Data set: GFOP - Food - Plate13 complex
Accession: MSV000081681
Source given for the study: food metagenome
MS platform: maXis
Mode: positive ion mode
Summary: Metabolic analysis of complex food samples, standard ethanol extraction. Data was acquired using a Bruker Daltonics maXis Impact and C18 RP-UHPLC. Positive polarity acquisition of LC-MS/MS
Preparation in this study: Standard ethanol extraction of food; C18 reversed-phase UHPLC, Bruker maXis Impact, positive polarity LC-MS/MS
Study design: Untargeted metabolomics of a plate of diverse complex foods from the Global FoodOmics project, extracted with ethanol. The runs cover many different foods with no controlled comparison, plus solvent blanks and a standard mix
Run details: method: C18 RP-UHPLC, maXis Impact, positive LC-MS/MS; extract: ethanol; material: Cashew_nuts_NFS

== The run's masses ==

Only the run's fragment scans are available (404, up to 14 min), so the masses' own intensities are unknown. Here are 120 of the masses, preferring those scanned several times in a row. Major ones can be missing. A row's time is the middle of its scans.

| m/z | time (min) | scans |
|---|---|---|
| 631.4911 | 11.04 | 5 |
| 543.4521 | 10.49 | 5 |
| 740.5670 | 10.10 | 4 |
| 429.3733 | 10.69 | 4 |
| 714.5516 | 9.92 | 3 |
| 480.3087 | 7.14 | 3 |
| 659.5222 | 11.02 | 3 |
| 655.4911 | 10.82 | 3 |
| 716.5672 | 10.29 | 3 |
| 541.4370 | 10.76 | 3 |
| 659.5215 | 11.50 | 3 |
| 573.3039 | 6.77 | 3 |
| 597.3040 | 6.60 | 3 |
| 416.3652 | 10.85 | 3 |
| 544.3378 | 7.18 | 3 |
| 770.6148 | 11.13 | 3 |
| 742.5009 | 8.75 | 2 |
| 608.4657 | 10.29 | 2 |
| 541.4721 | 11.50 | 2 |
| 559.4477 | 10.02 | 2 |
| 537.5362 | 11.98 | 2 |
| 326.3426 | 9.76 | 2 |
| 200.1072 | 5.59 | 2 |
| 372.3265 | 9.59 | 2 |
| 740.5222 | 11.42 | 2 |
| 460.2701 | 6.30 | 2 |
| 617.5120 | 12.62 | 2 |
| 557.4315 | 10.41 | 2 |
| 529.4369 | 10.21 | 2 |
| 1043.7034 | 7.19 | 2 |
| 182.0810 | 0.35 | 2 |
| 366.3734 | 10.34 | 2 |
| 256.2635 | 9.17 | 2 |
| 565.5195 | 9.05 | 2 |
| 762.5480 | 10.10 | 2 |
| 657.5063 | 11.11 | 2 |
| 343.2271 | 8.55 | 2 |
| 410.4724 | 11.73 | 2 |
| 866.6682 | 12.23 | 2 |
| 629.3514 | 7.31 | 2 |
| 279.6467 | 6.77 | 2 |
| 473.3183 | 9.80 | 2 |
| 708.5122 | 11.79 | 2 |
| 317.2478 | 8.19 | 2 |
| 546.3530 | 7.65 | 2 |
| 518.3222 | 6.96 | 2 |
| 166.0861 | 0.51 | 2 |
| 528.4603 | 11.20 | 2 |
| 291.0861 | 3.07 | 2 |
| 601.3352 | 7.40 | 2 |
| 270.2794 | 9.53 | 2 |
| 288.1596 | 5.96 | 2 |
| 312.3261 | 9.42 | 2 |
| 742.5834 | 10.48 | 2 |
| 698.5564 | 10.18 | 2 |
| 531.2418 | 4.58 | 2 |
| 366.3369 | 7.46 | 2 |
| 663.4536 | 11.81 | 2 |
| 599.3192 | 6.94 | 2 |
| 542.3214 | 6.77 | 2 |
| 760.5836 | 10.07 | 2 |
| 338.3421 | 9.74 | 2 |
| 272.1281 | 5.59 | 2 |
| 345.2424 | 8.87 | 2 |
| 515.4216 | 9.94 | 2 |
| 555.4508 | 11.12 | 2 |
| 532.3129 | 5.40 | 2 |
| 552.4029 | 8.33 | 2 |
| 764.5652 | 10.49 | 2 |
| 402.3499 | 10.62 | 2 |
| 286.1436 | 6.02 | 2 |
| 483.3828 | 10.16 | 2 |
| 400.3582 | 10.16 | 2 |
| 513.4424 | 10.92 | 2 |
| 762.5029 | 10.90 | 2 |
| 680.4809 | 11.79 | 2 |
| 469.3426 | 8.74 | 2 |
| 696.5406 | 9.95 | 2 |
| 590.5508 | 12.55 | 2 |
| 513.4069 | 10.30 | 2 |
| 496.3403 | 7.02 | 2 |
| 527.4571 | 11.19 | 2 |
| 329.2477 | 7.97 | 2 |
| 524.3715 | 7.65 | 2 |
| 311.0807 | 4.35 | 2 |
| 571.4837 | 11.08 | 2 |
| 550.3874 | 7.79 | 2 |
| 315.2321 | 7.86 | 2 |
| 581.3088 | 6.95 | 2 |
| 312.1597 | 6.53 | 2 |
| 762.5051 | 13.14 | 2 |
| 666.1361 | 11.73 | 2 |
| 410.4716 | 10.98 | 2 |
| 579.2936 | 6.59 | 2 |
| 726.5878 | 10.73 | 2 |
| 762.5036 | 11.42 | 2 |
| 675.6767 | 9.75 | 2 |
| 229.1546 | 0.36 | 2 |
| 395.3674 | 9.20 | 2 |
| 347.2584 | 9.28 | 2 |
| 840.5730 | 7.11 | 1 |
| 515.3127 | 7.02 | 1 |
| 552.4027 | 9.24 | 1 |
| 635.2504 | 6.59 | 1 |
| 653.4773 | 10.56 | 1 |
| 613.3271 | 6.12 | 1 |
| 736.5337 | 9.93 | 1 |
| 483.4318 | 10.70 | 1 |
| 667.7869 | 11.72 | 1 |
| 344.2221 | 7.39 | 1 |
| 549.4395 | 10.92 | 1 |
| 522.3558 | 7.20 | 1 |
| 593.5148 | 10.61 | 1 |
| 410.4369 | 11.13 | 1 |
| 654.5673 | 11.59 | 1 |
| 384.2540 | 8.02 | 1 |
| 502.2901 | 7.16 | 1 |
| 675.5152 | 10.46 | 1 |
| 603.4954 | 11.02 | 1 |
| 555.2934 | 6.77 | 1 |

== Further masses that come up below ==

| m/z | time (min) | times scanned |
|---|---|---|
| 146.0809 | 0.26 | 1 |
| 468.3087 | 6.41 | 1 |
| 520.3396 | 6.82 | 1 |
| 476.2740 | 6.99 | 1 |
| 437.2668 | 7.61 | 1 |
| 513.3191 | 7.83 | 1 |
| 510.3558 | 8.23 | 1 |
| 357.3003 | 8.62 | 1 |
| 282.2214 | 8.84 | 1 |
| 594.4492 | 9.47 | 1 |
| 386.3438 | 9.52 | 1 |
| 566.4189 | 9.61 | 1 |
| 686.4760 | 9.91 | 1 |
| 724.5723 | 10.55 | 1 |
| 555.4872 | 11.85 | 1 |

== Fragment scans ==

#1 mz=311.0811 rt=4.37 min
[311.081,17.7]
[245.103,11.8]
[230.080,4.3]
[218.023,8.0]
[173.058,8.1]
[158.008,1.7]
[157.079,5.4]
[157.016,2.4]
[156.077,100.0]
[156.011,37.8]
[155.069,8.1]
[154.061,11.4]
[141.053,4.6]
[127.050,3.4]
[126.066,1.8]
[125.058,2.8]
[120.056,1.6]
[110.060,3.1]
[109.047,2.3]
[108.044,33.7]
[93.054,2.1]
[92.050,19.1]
[M+H]+ of C12H14N4O4S, probably Sulfadimethoxine, COc1cc(NS(=O)(=O)c2ccc(N)cc2)nc(OC)n1. Likely class: Benzene and substituted derivatives.
Candidates for C12H14N4O4S [M+H]+, with the chance of each: 0.79 Sulfadimethoxine, COc1cc(NS(=O)(=O)c2ccc(N)cc2)nc(OC)n1; 0.09 sulphamoprine, COc1cc(OC)nc(NS(=O)(=O)c2ccc(N)cc2)n1; 0.05 Sulfadoxine, COc1ncnc(NS(=O)(=O)c2ccc(N)cc2)c1OC; 0.07 none of these
Peak formulas, by exact mass: 311.081 C12H15N4O4S+ precursor; 245.103 C12H13N4O2+ (loss of H2O2S); 218.023 C6H8N3O4S+ (*S(=O)(=O)Nc1cc(OC)nc(OC)n1); 156.077 C6H10N3O2+ (*Nc1cc(OC)nc(OC)n1); 156.011 C6H6NO2S+ (*S(=O)(=O)c1ccc(N)cc1); 154.061 C6H8N3O2+ (*Nc1cc(OC)nc(OC)n1); 108.044 C6H6NO+; 92.050 C6H6N+ (*c1ccc(N)cc1)

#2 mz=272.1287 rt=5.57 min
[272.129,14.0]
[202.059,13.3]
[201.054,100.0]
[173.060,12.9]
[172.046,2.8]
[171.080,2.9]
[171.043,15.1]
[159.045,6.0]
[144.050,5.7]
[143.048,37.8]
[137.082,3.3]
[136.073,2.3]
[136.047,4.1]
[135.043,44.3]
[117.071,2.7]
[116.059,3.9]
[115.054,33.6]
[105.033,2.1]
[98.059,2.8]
Level 2: Piperyline | C16H17NO3 | [M+H]+ | O=C(C=CC=Cc1ccc2c(c1)OCO2)N1CCCC1. Belongs to Organoheterocyclic compounds > Benzodioxoles.
Peak formulas, by exact mass: 272.129 C16H18NO3+ precursor; 201.054 C12H9O3+ (*C(=O)C=CC=Cc1ccc2c(c1)OCO2); 173.060 C11H9O2+ (*C=CC=Cc1ccc2c(c1)OCO2); 171.043 C11H7O2+ (loss of C5H11NO); 143.048 C10H7O+ (loss of C6H11NO2); 135.043 C8H7O2+ (loss of C8H11NO); 115.054 C9H7+ (loss of C7H11NO3); 105.033 C7H5O+ (loss of C9H13NO2); 98.059 C5H8NO+ (*C(=O)N1CCCC1)

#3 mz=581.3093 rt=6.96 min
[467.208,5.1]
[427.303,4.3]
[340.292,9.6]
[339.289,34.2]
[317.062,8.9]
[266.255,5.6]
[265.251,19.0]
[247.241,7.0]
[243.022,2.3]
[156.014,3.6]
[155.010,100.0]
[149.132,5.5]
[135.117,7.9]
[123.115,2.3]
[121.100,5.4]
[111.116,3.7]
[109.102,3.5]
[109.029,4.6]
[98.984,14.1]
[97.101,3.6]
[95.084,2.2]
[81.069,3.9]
A weak lead: LPI 18:1, C27H51O12P, [M+H-H2O]+.
Peak formulas, by exact mass: 339.289 C21H39O3+; 317.062 C9H18O10P+; 247.241 C18H31+; 155.010 C3H8O5P+; 149.132 C11H17+; 135.117 C10H15+; 109.029 C6H5O2+; 98.984 H4O4P+

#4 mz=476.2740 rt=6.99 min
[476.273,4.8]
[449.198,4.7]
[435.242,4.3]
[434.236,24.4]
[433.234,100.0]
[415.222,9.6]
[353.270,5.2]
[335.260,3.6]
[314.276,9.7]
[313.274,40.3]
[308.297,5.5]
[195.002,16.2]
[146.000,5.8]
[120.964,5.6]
LPE 16:0, C21H44NO7P, [M+Na]+ (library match). Compound class: lysophosphatidylethanolamine.
Peak formulas, by exact mass: 476.273 C21H44NNaO7P+ precursor; 415.222 C19H37NaO6P+ (loss of C2H7NO); 313.274 C19H37O3+ (loss of C2H7NNaO4P); 195.002 C3H9NaO6P+; 146.000 C4H5NO3P+

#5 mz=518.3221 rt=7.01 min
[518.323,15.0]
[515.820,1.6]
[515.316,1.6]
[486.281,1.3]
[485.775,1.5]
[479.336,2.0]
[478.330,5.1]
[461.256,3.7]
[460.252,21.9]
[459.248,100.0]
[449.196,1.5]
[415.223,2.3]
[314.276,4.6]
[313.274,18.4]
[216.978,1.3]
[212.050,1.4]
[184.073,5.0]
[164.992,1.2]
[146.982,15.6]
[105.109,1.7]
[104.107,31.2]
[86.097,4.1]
C24H50NO7P, [M+Na]+: LPC 16:0 or an isomer (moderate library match). (lysophosphatidylcholine).
Peak formulas, by exact mass: 459.248 C21H41NaO7P+ (loss of C3H9N); 415.223 C19H37NaO6P+ (loss of C5H13NO); 313.274 C19H37O3+; 146.982 C2H5NaO4P+; 104.107 C5H14NO+; 86.097 C5H12N+

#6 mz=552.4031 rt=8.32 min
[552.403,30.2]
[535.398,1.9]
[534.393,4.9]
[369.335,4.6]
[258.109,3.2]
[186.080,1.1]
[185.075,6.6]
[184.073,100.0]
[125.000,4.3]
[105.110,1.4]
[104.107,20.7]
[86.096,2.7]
lysophosphatidylcholine; LPC 20:0; C28H58NO7P; [M+H]+.
Peak formulas, by exact mass: 552.403 C28H59NO7P+ precursor; 369.335 C23H45O3+ (loss of C5H14NO4P); 184.073 C5H15NO4P+; 125.000 C2H6O4P+; 104.107 C5H14NO+

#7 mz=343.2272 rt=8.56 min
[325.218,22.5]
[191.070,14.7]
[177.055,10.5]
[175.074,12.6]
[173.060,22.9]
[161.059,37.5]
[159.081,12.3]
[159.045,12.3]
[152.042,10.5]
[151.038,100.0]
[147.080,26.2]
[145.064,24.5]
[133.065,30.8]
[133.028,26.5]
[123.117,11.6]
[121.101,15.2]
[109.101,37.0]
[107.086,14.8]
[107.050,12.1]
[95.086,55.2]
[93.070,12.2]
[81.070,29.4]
Level 2: 2-Hydroxy-6-[(8Z,11Z)-8,11,14-pentadecatrien-1-yl]benzoic acid | C22H30O3 | [M+H]+ | C=CCC=CCC=CCCCCCCCc1cccc(O)c1C(=O)O Branching and double-bond position are not determined by this spectrum. Belongs to Benzenoids > Benzene and substituted derivatives.
Peak formulas, by exact mass: 191.070 C11H11O3+ (loss of C11H20); 175.074 C11H11O2+ (loss of C11H20O); 173.060 C11H9O2+ (loss of C11H22O); 161.059 C10H9O2+ (loss of C12H22O); 159.081 C11H11O+ (loss of C11H20O2); 159.045 C10H7O2+ (loss of C12H24O); 151.038 C8H7O3+ (loss of C14H24); 147.080 C10H11O+ (loss of C12H20O2); 145.064 C10H9O+ (loss of C12H22O2); 133.065 C9H9O+; 133.028 C8H5O2+; 123.117 C9H15+; 121.101 C9H13+; 109.101 C8H13+; 107.086 C8H11+; 107.050 C7H7O+; 95.086 C7H11+; 93.070 C7H9+; 81.070 C6H9+

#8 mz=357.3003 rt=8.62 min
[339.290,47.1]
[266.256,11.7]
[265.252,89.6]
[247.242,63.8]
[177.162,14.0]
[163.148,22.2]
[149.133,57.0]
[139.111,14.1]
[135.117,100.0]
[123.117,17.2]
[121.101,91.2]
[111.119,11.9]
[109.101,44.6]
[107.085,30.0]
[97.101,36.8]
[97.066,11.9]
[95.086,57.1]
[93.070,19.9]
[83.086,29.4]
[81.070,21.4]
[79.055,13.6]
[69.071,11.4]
Lipid MG 18:1 (C21H40O4, [M+H]+), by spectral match. Compound class: monoacylglycerol.
Peak formulas, by exact mass: 339.290 C21H39O3+ (loss of H2O); 265.252 C18H33O+ (loss of C3H8O3); 247.242 C18H31+; 163.148 C12H19+; 149.133 C11H17+; 139.111 C9H15O+; 135.117 C10H15+; 123.117 C9H15+; 121.101 C9H13+; 109.101 C8H13+; 107.085 C8H11+; 97.101 C7H13+; 95.086 C7H11+; 93.070 C7H9+; 83.086 C6H11+; 81.070 C6H9+

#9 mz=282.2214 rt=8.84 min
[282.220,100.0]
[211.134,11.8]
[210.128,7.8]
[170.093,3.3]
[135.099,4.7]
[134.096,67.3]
Tentatively N-phenyl-4-(2,4,4-trimethylpentan-2-yl)aniline, CC(C)(C)CC(C)(C)c1ccc(Nc2ccccc2)cc1 (C20H27N, [M+H]+). Likely class: Benzene and substituted derivatives.
Candidates for C20H27N [M+H]+, with the chance of each: 0.58 N-phenyl-4-(2,4,4-trimethylpentan-2-yl)aniline, CC(C)(C)CC(C)(C)c1ccc(Nc2ccccc2)cc1; 0.10 DBDPA, CC(C)(C)c1ccc(Nc2ccc(C(C)(C)C)cc2)cc1; 0.06 4-(2-methylheptan-2-yl)-N-phenylaniline, CCCCCC(C)(C)c1ccc(Nc2ccccc2)cc1; 0.26 none of these
Peak formulas, by exact mass: 282.220 C20H28N+ precursor; 211.134 C15H17N+•; 210.128 C15H16N+ (loss of C5H12); 134.096 C9H12N+ (loss of C11H16)

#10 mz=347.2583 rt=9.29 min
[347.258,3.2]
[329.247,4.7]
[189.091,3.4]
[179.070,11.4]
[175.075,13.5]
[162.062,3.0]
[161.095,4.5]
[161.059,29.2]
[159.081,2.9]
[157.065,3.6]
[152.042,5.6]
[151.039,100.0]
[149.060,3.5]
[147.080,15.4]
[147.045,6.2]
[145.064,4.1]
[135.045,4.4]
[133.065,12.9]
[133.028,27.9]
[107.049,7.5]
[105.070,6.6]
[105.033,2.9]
Formula C22H34O3, ion [M+H]+. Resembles Ginkgolic acid (c1(C(=O)O)c(O)cccc1CCCCCCCC=CCCCCCC) but not peak for peak; possibly an isomer. Branching and double-bond position are not determined by this spectrum. Belongs to Benzene and substituted derivatives.
Peak formulas, by exact mass: 347.258 C22H35O3+ precursor; 329.247 C22H33O2+ (loss of H2O); 189.091 C12H13O2+ (loss of C10H22O); 179.070 C10H11O3+ (loss of C12H24); 175.075 C11H11O2+ (loss of C11H24O); 161.095 C11H13O+ (loss of C11H22O2); 161.059 C10H9O2+ (loss of C12H26O); 159.081 C11H11O+ (loss of C11H24O2); 151.039 C8H7O3+ (loss of C14H28); 149.060 C9H9O2+ (loss of C13H26O); 147.080 C10H11O+; 145.064 C10H9O+; 133.065 C9H9O+; 133.028 C8H5O2+; 107.049 C7H7O+

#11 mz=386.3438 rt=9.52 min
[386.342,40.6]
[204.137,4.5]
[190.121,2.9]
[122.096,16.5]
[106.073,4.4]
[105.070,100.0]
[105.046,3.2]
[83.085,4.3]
A weak lead: FA 18:1 amide of phenethylamine, C26H43NO, [M+H]+.
Peak formulas, by exact mass: 386.342 C26H44NO+ precursor; 122.096 C8H12N+; 105.070 C8H9+; 83.085 C6H11+

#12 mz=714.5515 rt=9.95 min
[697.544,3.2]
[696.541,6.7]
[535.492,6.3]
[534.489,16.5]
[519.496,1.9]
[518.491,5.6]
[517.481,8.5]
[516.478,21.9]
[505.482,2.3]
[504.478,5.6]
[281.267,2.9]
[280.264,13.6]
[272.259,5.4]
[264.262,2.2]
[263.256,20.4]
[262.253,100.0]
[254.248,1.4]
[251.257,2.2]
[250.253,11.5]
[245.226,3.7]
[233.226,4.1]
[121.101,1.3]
A weak lead: HexCer 34:2;O3, C40H75NO9, [M+H]+.
Peak formulas, by exact mass: 696.541 C40H74NO8+ (loss of H2O); 534.489 C34H64NO3+ (loss of C6H12O6); 518.491 C34H64NO2+ (loss of C6H12O7); 516.478 C34H62NO2+ (loss of C6H14O7); 504.478 C33H62NO2+; 280.264 C18H34NO+; 272.259 C16H34NO2+; 262.253 C18H32N+; 250.253 C17H32N+; 233.226 C17H29+

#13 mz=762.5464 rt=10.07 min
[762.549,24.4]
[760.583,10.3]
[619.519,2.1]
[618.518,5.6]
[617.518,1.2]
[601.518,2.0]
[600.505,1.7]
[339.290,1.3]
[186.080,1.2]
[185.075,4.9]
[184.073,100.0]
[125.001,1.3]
[M+H]+ of PC O-36:7, C44H76NO7P (rule-based lipid annotation). Only the total of carbons and double bonds is known.
Peak formulas, by exact mass: 762.549 C44H77NO7P+ precursor; 184.073 C5H15NO4P+

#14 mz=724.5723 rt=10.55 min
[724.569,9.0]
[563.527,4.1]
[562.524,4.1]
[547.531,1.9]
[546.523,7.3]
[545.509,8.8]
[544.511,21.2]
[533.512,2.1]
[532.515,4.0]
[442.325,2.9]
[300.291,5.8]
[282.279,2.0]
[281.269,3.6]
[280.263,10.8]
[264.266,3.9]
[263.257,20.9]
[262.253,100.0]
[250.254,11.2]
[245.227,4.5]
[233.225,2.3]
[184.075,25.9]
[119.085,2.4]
A weak lead: HexCer 36:3;O2, C42H77NO8, [M+H]+.
Peak formulas, by exact mass: 724.569 C42H78NO8+ precursor; 546.523 C36H68NO2+ (loss of C6H10O6); 545.509 C40H65+; 280.263 C18H34NO+; 262.253 C18H32N+; 245.227 C18H29+

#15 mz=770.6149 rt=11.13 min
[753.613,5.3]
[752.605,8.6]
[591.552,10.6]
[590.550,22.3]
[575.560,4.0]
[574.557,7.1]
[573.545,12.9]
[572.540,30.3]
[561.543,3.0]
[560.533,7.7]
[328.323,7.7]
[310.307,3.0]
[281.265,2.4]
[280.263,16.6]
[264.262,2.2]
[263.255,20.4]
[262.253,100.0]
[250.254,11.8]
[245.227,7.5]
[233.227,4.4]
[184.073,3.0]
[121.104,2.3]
[M+H]+ of HexCer 38:2;O3, C44H83NO9.
Peak formulas, by exact mass: 752.605 C44H82NO8+ (loss of H2O); 590.550 C38H72NO3+ (loss of C6H12O6); 574.557 C38H72NO2+ (loss of C6H12O7); 572.540 C38H70NO2+ (loss of C6H14O7); 280.263 C18H34NO+; 262.253 C18H32N+; 245.227 C18H29+

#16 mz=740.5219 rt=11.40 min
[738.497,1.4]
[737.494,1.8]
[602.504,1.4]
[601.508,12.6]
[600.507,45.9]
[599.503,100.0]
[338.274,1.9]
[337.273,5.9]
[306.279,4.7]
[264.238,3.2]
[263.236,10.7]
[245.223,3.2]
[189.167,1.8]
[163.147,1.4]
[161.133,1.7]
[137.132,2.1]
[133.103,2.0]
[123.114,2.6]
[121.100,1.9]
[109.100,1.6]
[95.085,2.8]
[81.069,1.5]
Level 3: PE 36:4 | C41H74NO8P | [M+H]+.
Peak formulas, by exact mass: 599.503 C39H67O4+ (loss of C2H8NO4P); 337.273 C21H37O3+; 306.279 C20H36NO+; 263.236 C18H31O+

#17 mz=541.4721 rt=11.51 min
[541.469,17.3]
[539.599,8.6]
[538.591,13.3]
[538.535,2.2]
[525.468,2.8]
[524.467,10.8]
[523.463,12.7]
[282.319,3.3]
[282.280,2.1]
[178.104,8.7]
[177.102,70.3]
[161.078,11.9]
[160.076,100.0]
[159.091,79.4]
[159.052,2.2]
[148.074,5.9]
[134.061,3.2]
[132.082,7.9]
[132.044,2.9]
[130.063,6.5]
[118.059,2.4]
C35H60N2O2, [M+H]+, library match (level 2). SMILES C(CCCC)CCCCCCCCCCCCCCCCCCCC(=O)NCCc1c[nH]c2ccc(O)cc12 Chain, branch and double-bond positions are not determined.
Peak formulas, by exact mass: 541.469 C35H61N2O2+ precursor; 524.467 C35H60N2O+•; 523.463 C35H59N2O+ (loss of H2O); 177.102 C10H13N2O+; 160.076 C10H10NO+; 159.091 C10H11N2+; 134.061 C8H8NO+; 132.044 C8H6NO+

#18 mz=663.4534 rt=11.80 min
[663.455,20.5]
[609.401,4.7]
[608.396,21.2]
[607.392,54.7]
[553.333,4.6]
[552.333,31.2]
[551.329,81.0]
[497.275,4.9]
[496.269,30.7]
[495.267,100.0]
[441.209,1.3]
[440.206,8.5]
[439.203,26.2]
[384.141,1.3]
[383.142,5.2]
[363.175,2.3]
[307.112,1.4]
[M+H]+ of Tris(2,4-di-tert-butylphenyl)phosphate (C42H63O4P); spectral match. CC(C)(C)c1ccc(OP(=O)(Oc2ccc(C(C)(C)C)cc2C(C)(C)C)Oc2ccc(C(C)(C)C)cc2C(C)(C)C)c(C(C)(C)C)c1. Class: Organic phosphoric acids and derivatives.
Peak formulas, by exact mass: 663.455 C42H64O4P+ precursor; 607.392 C38H56O4P+ (loss of C4H8); 551.329 C34H48O4P+ (loss of C8H16); 495.267 C30H40O4P+ (loss of C12H24); 439.203 C26H32O4P+

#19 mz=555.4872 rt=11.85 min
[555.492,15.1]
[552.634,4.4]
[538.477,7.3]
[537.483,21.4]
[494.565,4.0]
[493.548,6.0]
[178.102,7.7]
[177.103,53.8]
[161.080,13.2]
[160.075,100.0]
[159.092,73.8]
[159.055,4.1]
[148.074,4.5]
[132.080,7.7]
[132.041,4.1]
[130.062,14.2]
[M+H]+ of C36H62N2O2; probably N-[2-(5-hydroxy-1H-indol-3-yl)ethyl]hexacosanamide, CCCCCCCCCCCCCCCCCCCCCCCCCC(=O)NCCc1c[nH]c2ccc(O)cc12 or a near isomer. Likely class: Indoles and derivatives.
Peak formulas, by exact mass: 555.492 C36H63N2O2+ precursor; 177.103 C10H13N2O+; 160.075 C10H10NO+; 159.092 C10H11N2+; 159.055 C9H7N2O+; 132.080 C9H10N+

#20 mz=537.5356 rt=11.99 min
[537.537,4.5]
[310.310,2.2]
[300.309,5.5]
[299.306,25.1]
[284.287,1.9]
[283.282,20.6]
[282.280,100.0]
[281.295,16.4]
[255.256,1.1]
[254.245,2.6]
Tentatively N-[2-(hexadecanoylamino)ethyl]hexadecanamide, CCCCCCCCCCCCCCCC(=O)NCCNC(=O)CCCCCCCCCCCCCCC or a related isomer (C34H68N2O2, [M+H]+). Likely class: Fatty Acyls.
Peak formulas, by exact mass: 537.537 C34H69N2O2+ precursor; 299.306 C18H39N2O+; 282.280 C18H36NO+; 281.295 C18H37N2+

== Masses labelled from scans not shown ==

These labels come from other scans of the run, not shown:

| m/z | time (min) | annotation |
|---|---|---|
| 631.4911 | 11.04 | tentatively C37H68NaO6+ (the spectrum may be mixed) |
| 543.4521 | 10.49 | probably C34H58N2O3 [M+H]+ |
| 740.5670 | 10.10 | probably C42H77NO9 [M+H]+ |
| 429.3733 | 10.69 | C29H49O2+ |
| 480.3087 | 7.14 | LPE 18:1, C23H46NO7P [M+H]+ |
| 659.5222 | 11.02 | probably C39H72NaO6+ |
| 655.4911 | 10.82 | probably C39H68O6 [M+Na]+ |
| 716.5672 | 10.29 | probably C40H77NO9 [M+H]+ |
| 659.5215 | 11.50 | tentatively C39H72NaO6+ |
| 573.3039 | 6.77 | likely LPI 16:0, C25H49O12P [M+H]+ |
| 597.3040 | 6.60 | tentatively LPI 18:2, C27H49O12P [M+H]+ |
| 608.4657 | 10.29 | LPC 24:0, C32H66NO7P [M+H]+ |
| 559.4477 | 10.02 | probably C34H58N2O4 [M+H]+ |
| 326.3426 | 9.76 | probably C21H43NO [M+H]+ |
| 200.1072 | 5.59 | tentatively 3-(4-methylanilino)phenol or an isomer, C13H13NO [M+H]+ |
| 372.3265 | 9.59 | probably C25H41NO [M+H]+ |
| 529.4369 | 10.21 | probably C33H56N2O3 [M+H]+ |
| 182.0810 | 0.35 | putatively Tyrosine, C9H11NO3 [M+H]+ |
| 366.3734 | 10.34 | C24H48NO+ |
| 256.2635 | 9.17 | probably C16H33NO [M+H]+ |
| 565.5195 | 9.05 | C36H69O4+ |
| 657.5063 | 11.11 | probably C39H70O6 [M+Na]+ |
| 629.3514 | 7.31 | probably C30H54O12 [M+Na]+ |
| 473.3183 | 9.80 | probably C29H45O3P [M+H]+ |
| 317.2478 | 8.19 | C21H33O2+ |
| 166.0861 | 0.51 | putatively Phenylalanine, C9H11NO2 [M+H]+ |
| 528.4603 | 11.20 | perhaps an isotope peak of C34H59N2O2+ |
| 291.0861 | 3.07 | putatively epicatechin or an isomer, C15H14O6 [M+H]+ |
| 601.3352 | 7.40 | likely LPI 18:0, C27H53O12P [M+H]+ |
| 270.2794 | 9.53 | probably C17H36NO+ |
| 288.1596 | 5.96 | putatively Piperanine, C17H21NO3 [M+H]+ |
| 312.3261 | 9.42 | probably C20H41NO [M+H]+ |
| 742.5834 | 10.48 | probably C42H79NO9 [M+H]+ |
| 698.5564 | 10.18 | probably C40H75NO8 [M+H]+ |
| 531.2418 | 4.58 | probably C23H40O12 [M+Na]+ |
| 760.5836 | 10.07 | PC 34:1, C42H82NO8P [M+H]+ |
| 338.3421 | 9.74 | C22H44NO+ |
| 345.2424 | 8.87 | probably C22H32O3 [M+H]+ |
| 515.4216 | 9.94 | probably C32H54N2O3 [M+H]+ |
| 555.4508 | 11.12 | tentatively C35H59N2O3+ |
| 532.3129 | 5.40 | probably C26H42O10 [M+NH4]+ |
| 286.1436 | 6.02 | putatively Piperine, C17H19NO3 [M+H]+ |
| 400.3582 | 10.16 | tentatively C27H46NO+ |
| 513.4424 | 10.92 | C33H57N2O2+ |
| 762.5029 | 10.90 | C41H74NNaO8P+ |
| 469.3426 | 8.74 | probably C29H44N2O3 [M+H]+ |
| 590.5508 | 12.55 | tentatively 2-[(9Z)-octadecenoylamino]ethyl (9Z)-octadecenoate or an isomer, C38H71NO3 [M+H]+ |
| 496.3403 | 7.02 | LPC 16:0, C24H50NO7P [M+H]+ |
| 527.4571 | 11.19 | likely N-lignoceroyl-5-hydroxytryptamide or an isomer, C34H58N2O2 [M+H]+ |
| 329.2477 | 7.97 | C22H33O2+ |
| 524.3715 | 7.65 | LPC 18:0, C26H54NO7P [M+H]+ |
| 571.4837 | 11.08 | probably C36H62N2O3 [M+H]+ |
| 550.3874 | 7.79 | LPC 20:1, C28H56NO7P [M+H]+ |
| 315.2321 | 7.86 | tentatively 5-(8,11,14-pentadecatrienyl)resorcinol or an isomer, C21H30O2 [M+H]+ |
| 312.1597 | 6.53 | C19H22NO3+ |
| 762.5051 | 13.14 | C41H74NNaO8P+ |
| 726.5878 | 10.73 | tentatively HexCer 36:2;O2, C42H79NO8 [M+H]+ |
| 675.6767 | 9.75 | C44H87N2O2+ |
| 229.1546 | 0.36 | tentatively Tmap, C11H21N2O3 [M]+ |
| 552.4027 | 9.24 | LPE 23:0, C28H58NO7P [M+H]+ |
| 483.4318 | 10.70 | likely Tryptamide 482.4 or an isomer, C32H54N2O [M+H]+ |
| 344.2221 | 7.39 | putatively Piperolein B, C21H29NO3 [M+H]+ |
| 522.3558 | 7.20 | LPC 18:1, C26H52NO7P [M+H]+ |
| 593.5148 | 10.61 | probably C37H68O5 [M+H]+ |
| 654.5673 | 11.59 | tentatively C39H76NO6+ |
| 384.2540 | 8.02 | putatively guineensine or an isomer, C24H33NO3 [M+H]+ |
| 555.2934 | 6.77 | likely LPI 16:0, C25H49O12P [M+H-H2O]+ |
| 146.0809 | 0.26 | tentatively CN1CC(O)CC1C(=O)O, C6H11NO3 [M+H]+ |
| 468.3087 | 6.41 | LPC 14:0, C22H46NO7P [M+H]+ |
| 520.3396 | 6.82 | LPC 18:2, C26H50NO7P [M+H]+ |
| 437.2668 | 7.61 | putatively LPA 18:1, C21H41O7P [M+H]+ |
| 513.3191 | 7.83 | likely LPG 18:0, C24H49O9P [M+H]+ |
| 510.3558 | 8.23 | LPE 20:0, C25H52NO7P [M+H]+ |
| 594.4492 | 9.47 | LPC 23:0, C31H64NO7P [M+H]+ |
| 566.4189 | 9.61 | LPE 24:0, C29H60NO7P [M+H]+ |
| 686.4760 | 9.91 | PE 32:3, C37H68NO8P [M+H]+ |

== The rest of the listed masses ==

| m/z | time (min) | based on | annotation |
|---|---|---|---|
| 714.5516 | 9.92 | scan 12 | tentatively HexCer 34:2;O3, C40H75NO9 [M+H]+ |
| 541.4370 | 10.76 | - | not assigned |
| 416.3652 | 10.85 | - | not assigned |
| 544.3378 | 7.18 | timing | probably [M+Na]+ of the molecule that gives 522.3558 (LPC 18:1) |
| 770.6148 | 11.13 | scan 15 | HexCer 38:2;O3, C44H83NO9 [M+H]+ |
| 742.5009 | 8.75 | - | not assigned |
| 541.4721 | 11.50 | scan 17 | putatively CCCCCCCCCCCCCCCCCCCCCCCCC(=O)NCCc1c[nH]c2ccc(O)cc12 or an isomer, C35H60N2O2 [M+H]+ |
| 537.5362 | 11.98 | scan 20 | tentatively N-[2-(hexadecanoylamino)ethyl]hexadecanamide or an isomer, C34H68N2O2 [M+H]+, usually a lab contaminant |
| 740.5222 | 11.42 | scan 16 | PE 36:4, C41H74NO8P [M+H]+ |
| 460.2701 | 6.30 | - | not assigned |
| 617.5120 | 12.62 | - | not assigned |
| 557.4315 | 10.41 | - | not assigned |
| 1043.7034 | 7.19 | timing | probably [2M+H]+ of the molecule that gives 522.3558 (LPC 18:1) |
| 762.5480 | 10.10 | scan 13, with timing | PC O-36:7, C44H76NO7P [M+H]+, though it may just be [M+Na]+ of the molecule that gives 740.5670 (C42H77NO9) |
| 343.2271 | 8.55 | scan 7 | putatively 2-Hydroxy-6-[(8Z,11Z)-8,11,14-pentadecatrien-1-yl]benzoic acid or an isomer, C22H30O3 [M+H]+ |
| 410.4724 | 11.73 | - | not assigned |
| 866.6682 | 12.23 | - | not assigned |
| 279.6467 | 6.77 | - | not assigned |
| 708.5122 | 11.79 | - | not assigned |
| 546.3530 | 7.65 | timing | probably [M+Na]+ of the molecule that gives 524.3715 (LPC 18:0) |
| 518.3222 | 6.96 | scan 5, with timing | probably [M+Na]+ of the molecule that gives 496.3403 (LPC 16:0) |
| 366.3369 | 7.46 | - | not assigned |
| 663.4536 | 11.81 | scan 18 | putatively Tris(2,4-di-tert-butylphenyl)phosphate, C42H63O4P [M+H]+, usually a lab contaminant |
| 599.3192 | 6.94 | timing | probably [M+H]+ of the molecule that gives 581.3088 (tentatively LPI 18:1) |
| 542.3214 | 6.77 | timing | probably [M+Na]+ of the molecule that gives 520.3396 (LPC 18:2) |
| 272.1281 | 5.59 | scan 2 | putatively Piperyline, C16H17NO3 [M+H]+ |
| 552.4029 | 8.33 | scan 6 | LPC 20:0, C28H58NO7P [M+H]+ |
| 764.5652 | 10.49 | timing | probably [M+Na]+ of the molecule that gives 742.5834 (C42H79NO9) |
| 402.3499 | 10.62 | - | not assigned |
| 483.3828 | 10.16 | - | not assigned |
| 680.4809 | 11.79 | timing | probably [M+NH4]+ of the molecule that gives 663.4536 (putatively Tris(2,4-di-tert-butylphenyl)phosphate), usually a lab contaminant |
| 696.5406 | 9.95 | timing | probably [M+H-H2O]+ of the molecule that gives 714.5516 (tentatively HexCer 34:2;O3) |
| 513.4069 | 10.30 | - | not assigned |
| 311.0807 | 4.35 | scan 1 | likely Sulfadimethoxine, C12H14N4O4S [M+H]+, often an added standard |
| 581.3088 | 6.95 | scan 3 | tentatively LPI 18:1, C27H51O12P [M+H-H2O]+ |
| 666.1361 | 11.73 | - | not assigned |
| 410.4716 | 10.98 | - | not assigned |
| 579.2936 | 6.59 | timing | probably [M+H-H2O]+ of the molecule that gives 597.3040 (tentatively LPI 18:2) |
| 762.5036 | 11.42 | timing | probably [M+Na]+ of the molecule that gives 740.5222 (PE 36:4) |
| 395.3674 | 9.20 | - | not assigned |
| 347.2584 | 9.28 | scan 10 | tentatively Ginkgolic acid or an isomer, C22H34O3 [M+H]+ |
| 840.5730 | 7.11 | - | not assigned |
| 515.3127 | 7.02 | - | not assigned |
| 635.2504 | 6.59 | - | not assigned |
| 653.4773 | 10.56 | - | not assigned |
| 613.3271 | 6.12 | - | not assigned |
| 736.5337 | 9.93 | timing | probably [M+Na]+ of the molecule that gives 714.5516 (tentatively HexCer 34:2;O3) |
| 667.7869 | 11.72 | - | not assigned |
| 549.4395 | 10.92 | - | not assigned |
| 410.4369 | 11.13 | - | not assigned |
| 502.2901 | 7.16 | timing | probably [M+Na]+ of the molecule that gives 480.3087 (LPE 18:1) |
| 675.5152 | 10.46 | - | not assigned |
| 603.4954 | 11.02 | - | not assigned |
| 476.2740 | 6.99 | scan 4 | putatively LPE 16:0, C21H44NO7P [M+Na]+ |
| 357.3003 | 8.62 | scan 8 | putatively MG 18:1, C21H40O4 [M+H]+ |
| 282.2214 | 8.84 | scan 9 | tentatively N-phenyl-4-(2,4,4-trimethylpentan-2-yl)aniline, C20H27N [M+H]+, usually a lab contaminant |
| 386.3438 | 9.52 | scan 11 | tentatively FA 18:1 amide of phenethylamine, C26H43NO [M+H]+ |
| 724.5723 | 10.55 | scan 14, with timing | tentatively HexCer 36:3;O2, C42H77NO8 [M+H]+, though it may just be [M+H-H2O]+ of the molecule that gives 742.5834 (C42H79NO9) |
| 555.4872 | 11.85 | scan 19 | likely N-[2-(5-hydroxy-1H-indol-3-yl)ethyl]hexacosanamide or an isomer, C36H62N2O2 [M+H]+ |

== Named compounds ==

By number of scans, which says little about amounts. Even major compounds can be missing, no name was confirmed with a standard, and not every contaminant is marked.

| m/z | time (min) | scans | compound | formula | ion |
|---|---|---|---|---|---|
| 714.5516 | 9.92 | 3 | tentatively HexCer 34:2;O3 | C40H75NO9 | [M+H]+ |
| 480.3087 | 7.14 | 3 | LPE 18:1 | C23H46NO7P | [M+H]+ |
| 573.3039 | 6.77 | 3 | likely LPI 16:0 | C25H49O12P | [M+H]+ |
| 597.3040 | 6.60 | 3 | tentatively LPI 18:2 | C27H49O12P | [M+H]+ |
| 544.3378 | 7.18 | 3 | LPC 18:1 | C26H52NO7P | probably [M+Na]+ |
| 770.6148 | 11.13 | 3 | HexCer 38:2;O3 | C44H83NO9 | [M+H]+ |
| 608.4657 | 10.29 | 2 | LPC 24:0 | C32H66NO7P | [M+H]+ |
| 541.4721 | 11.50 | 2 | putatively CCCCCCCCCCCCCCCCCCCCCCCCC(=O)NCCc1c[nH]c2ccc(O)cc12 or an isomer | C35H60N2O2 | [M+H]+ |
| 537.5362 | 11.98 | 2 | tentatively N-[2-(hexadecanoylamino)ethyl]hexadecanamide or an isomer, usually a lab contaminant | C34H68N2O2 | [M+H]+ |
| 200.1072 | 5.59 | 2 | tentatively 3-(4-methylanilino)phenol or an isomer | C13H13NO | [M+H]+ |
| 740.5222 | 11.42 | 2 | PE 36:4 | C41H74NO8P | [M+H]+ |
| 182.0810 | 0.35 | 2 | putatively Tyrosine | C9H11NO3 | [M+H]+ |
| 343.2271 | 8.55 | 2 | putatively 2-Hydroxy-6-[(8Z,11Z)-8,11,14-pentadecatrien-1-yl]benzoic acid or an isomer | C22H30O3 | [M+H]+ |
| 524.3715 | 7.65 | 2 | LPC 18:0 | C26H54NO7P | [M+H]+ |
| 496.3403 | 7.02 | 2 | LPC 16:0 | C24H50NO7P | [M+H]+ |
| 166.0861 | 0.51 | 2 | putatively Phenylalanine | C9H11NO2 | [M+H]+ |
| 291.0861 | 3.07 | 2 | putatively epicatechin or an isomer | C15H14O6 | [M+H]+ |
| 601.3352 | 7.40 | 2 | likely LPI 18:0 | C27H53O12P | [M+H]+ |
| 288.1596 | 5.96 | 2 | putatively Piperanine | C17H21NO3 | [M+H]+ |
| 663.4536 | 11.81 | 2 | putatively Tris(2,4-di-tert-butylphenyl)phosphate, usually a lab contaminant | C42H63O4P | [M+H]+ |
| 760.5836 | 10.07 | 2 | PC 34:1 | C42H82NO8P | [M+H]+ |
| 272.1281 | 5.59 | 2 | putatively Piperyline | C16H17NO3 | [M+H]+ |
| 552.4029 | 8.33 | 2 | LPC 20:0 | C28H58NO7P | [M+H]+ |
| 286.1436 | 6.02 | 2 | putatively Piperine | C17H19NO3 | [M+H]+ |
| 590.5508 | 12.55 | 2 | tentatively 2-[(9Z)-octadecenoylamino]ethyl (9Z)-octadecenoate or an isomer | C38H71NO3 | [M+H]+ |
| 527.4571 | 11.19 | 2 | likely N-lignoceroyl-5-hydroxytryptamide or an isomer | C34H58N2O2 | [M+H]+ |
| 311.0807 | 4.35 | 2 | likely Sulfadimethoxine, often an added standard | C12H14N4O4S | [M+H]+ |
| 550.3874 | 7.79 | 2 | LPC 20:1 | C28H56NO7P | [M+H]+ |
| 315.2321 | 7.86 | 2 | tentatively 5-(8,11,14-pentadecatrienyl)resorcinol or an isomer | C21H30O2 | [M+H]+ |
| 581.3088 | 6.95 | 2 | tentatively LPI 18:1 | C27H51O12P | [M+H-H2O]+ |
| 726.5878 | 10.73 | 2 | tentatively HexCer 36:2;O2 | C42H79NO8 | [M+H]+ |
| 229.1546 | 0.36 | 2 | tentatively Tmap | C11H21N2O3 | [M]+ |
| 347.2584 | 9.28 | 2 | tentatively Ginkgolic acid or an isomer | C22H34O3 | [M+H]+ |
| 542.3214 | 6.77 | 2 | LPC 18:2 | C26H50NO7P | probably [M+Na]+ |
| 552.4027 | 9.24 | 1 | LPE 23:0 | C28H58NO7P | [M+H]+ |
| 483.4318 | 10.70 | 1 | likely Tryptamide 482.4 or an isomer | C32H54N2O | [M+H]+ |
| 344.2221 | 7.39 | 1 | putatively Piperolein B | C21H29NO3 | [M+H]+ |
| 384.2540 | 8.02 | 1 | putatively guineensine or an isomer | C24H33NO3 | [M+H]+ |
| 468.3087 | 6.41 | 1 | LPC 14:0 | C22H46NO7P | [M+H]+ |
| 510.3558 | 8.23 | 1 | LPE 20:0 | C25H52NO7P | [M+H]+ |
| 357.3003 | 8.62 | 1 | putatively MG 18:1 | C21H40O4 | [M+H]+ |
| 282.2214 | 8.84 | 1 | tentatively N-phenyl-4-(2,4,4-trimethylpentan-2-yl)aniline, usually a lab contaminant | C20H27N | [M+H]+ |
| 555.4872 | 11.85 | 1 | likely N-[2-(5-hydroxy-1H-indol-3-yl)ethyl]hexacosanamide or an isomer | C36H62N2O2 | [M+H]+ |
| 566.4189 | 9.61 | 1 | LPE 24:0 | C29H60NO7P | [M+H]+ |
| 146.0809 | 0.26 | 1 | tentatively CN1CC(O)CC1C(=O)O | C6H11NO3 | [M+H]+ |
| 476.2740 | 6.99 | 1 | putatively LPE 16:0 | C21H44NO7P | [M+Na]+ |
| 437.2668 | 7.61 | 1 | putatively LPA 18:1 | C21H41O7P | [M+H]+ |
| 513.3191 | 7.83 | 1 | likely LPG 18:0 | C24H49O9P | [M+H]+ |
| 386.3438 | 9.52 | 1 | tentatively FA 18:1 amide of phenethylamine | C26H43NO | [M+H]+ |
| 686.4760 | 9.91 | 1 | PE 32:3 | C37H68NO8P | [M+H]+ |
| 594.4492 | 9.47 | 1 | LPC 23:0 | C31H64NO7P | [M+H]+ |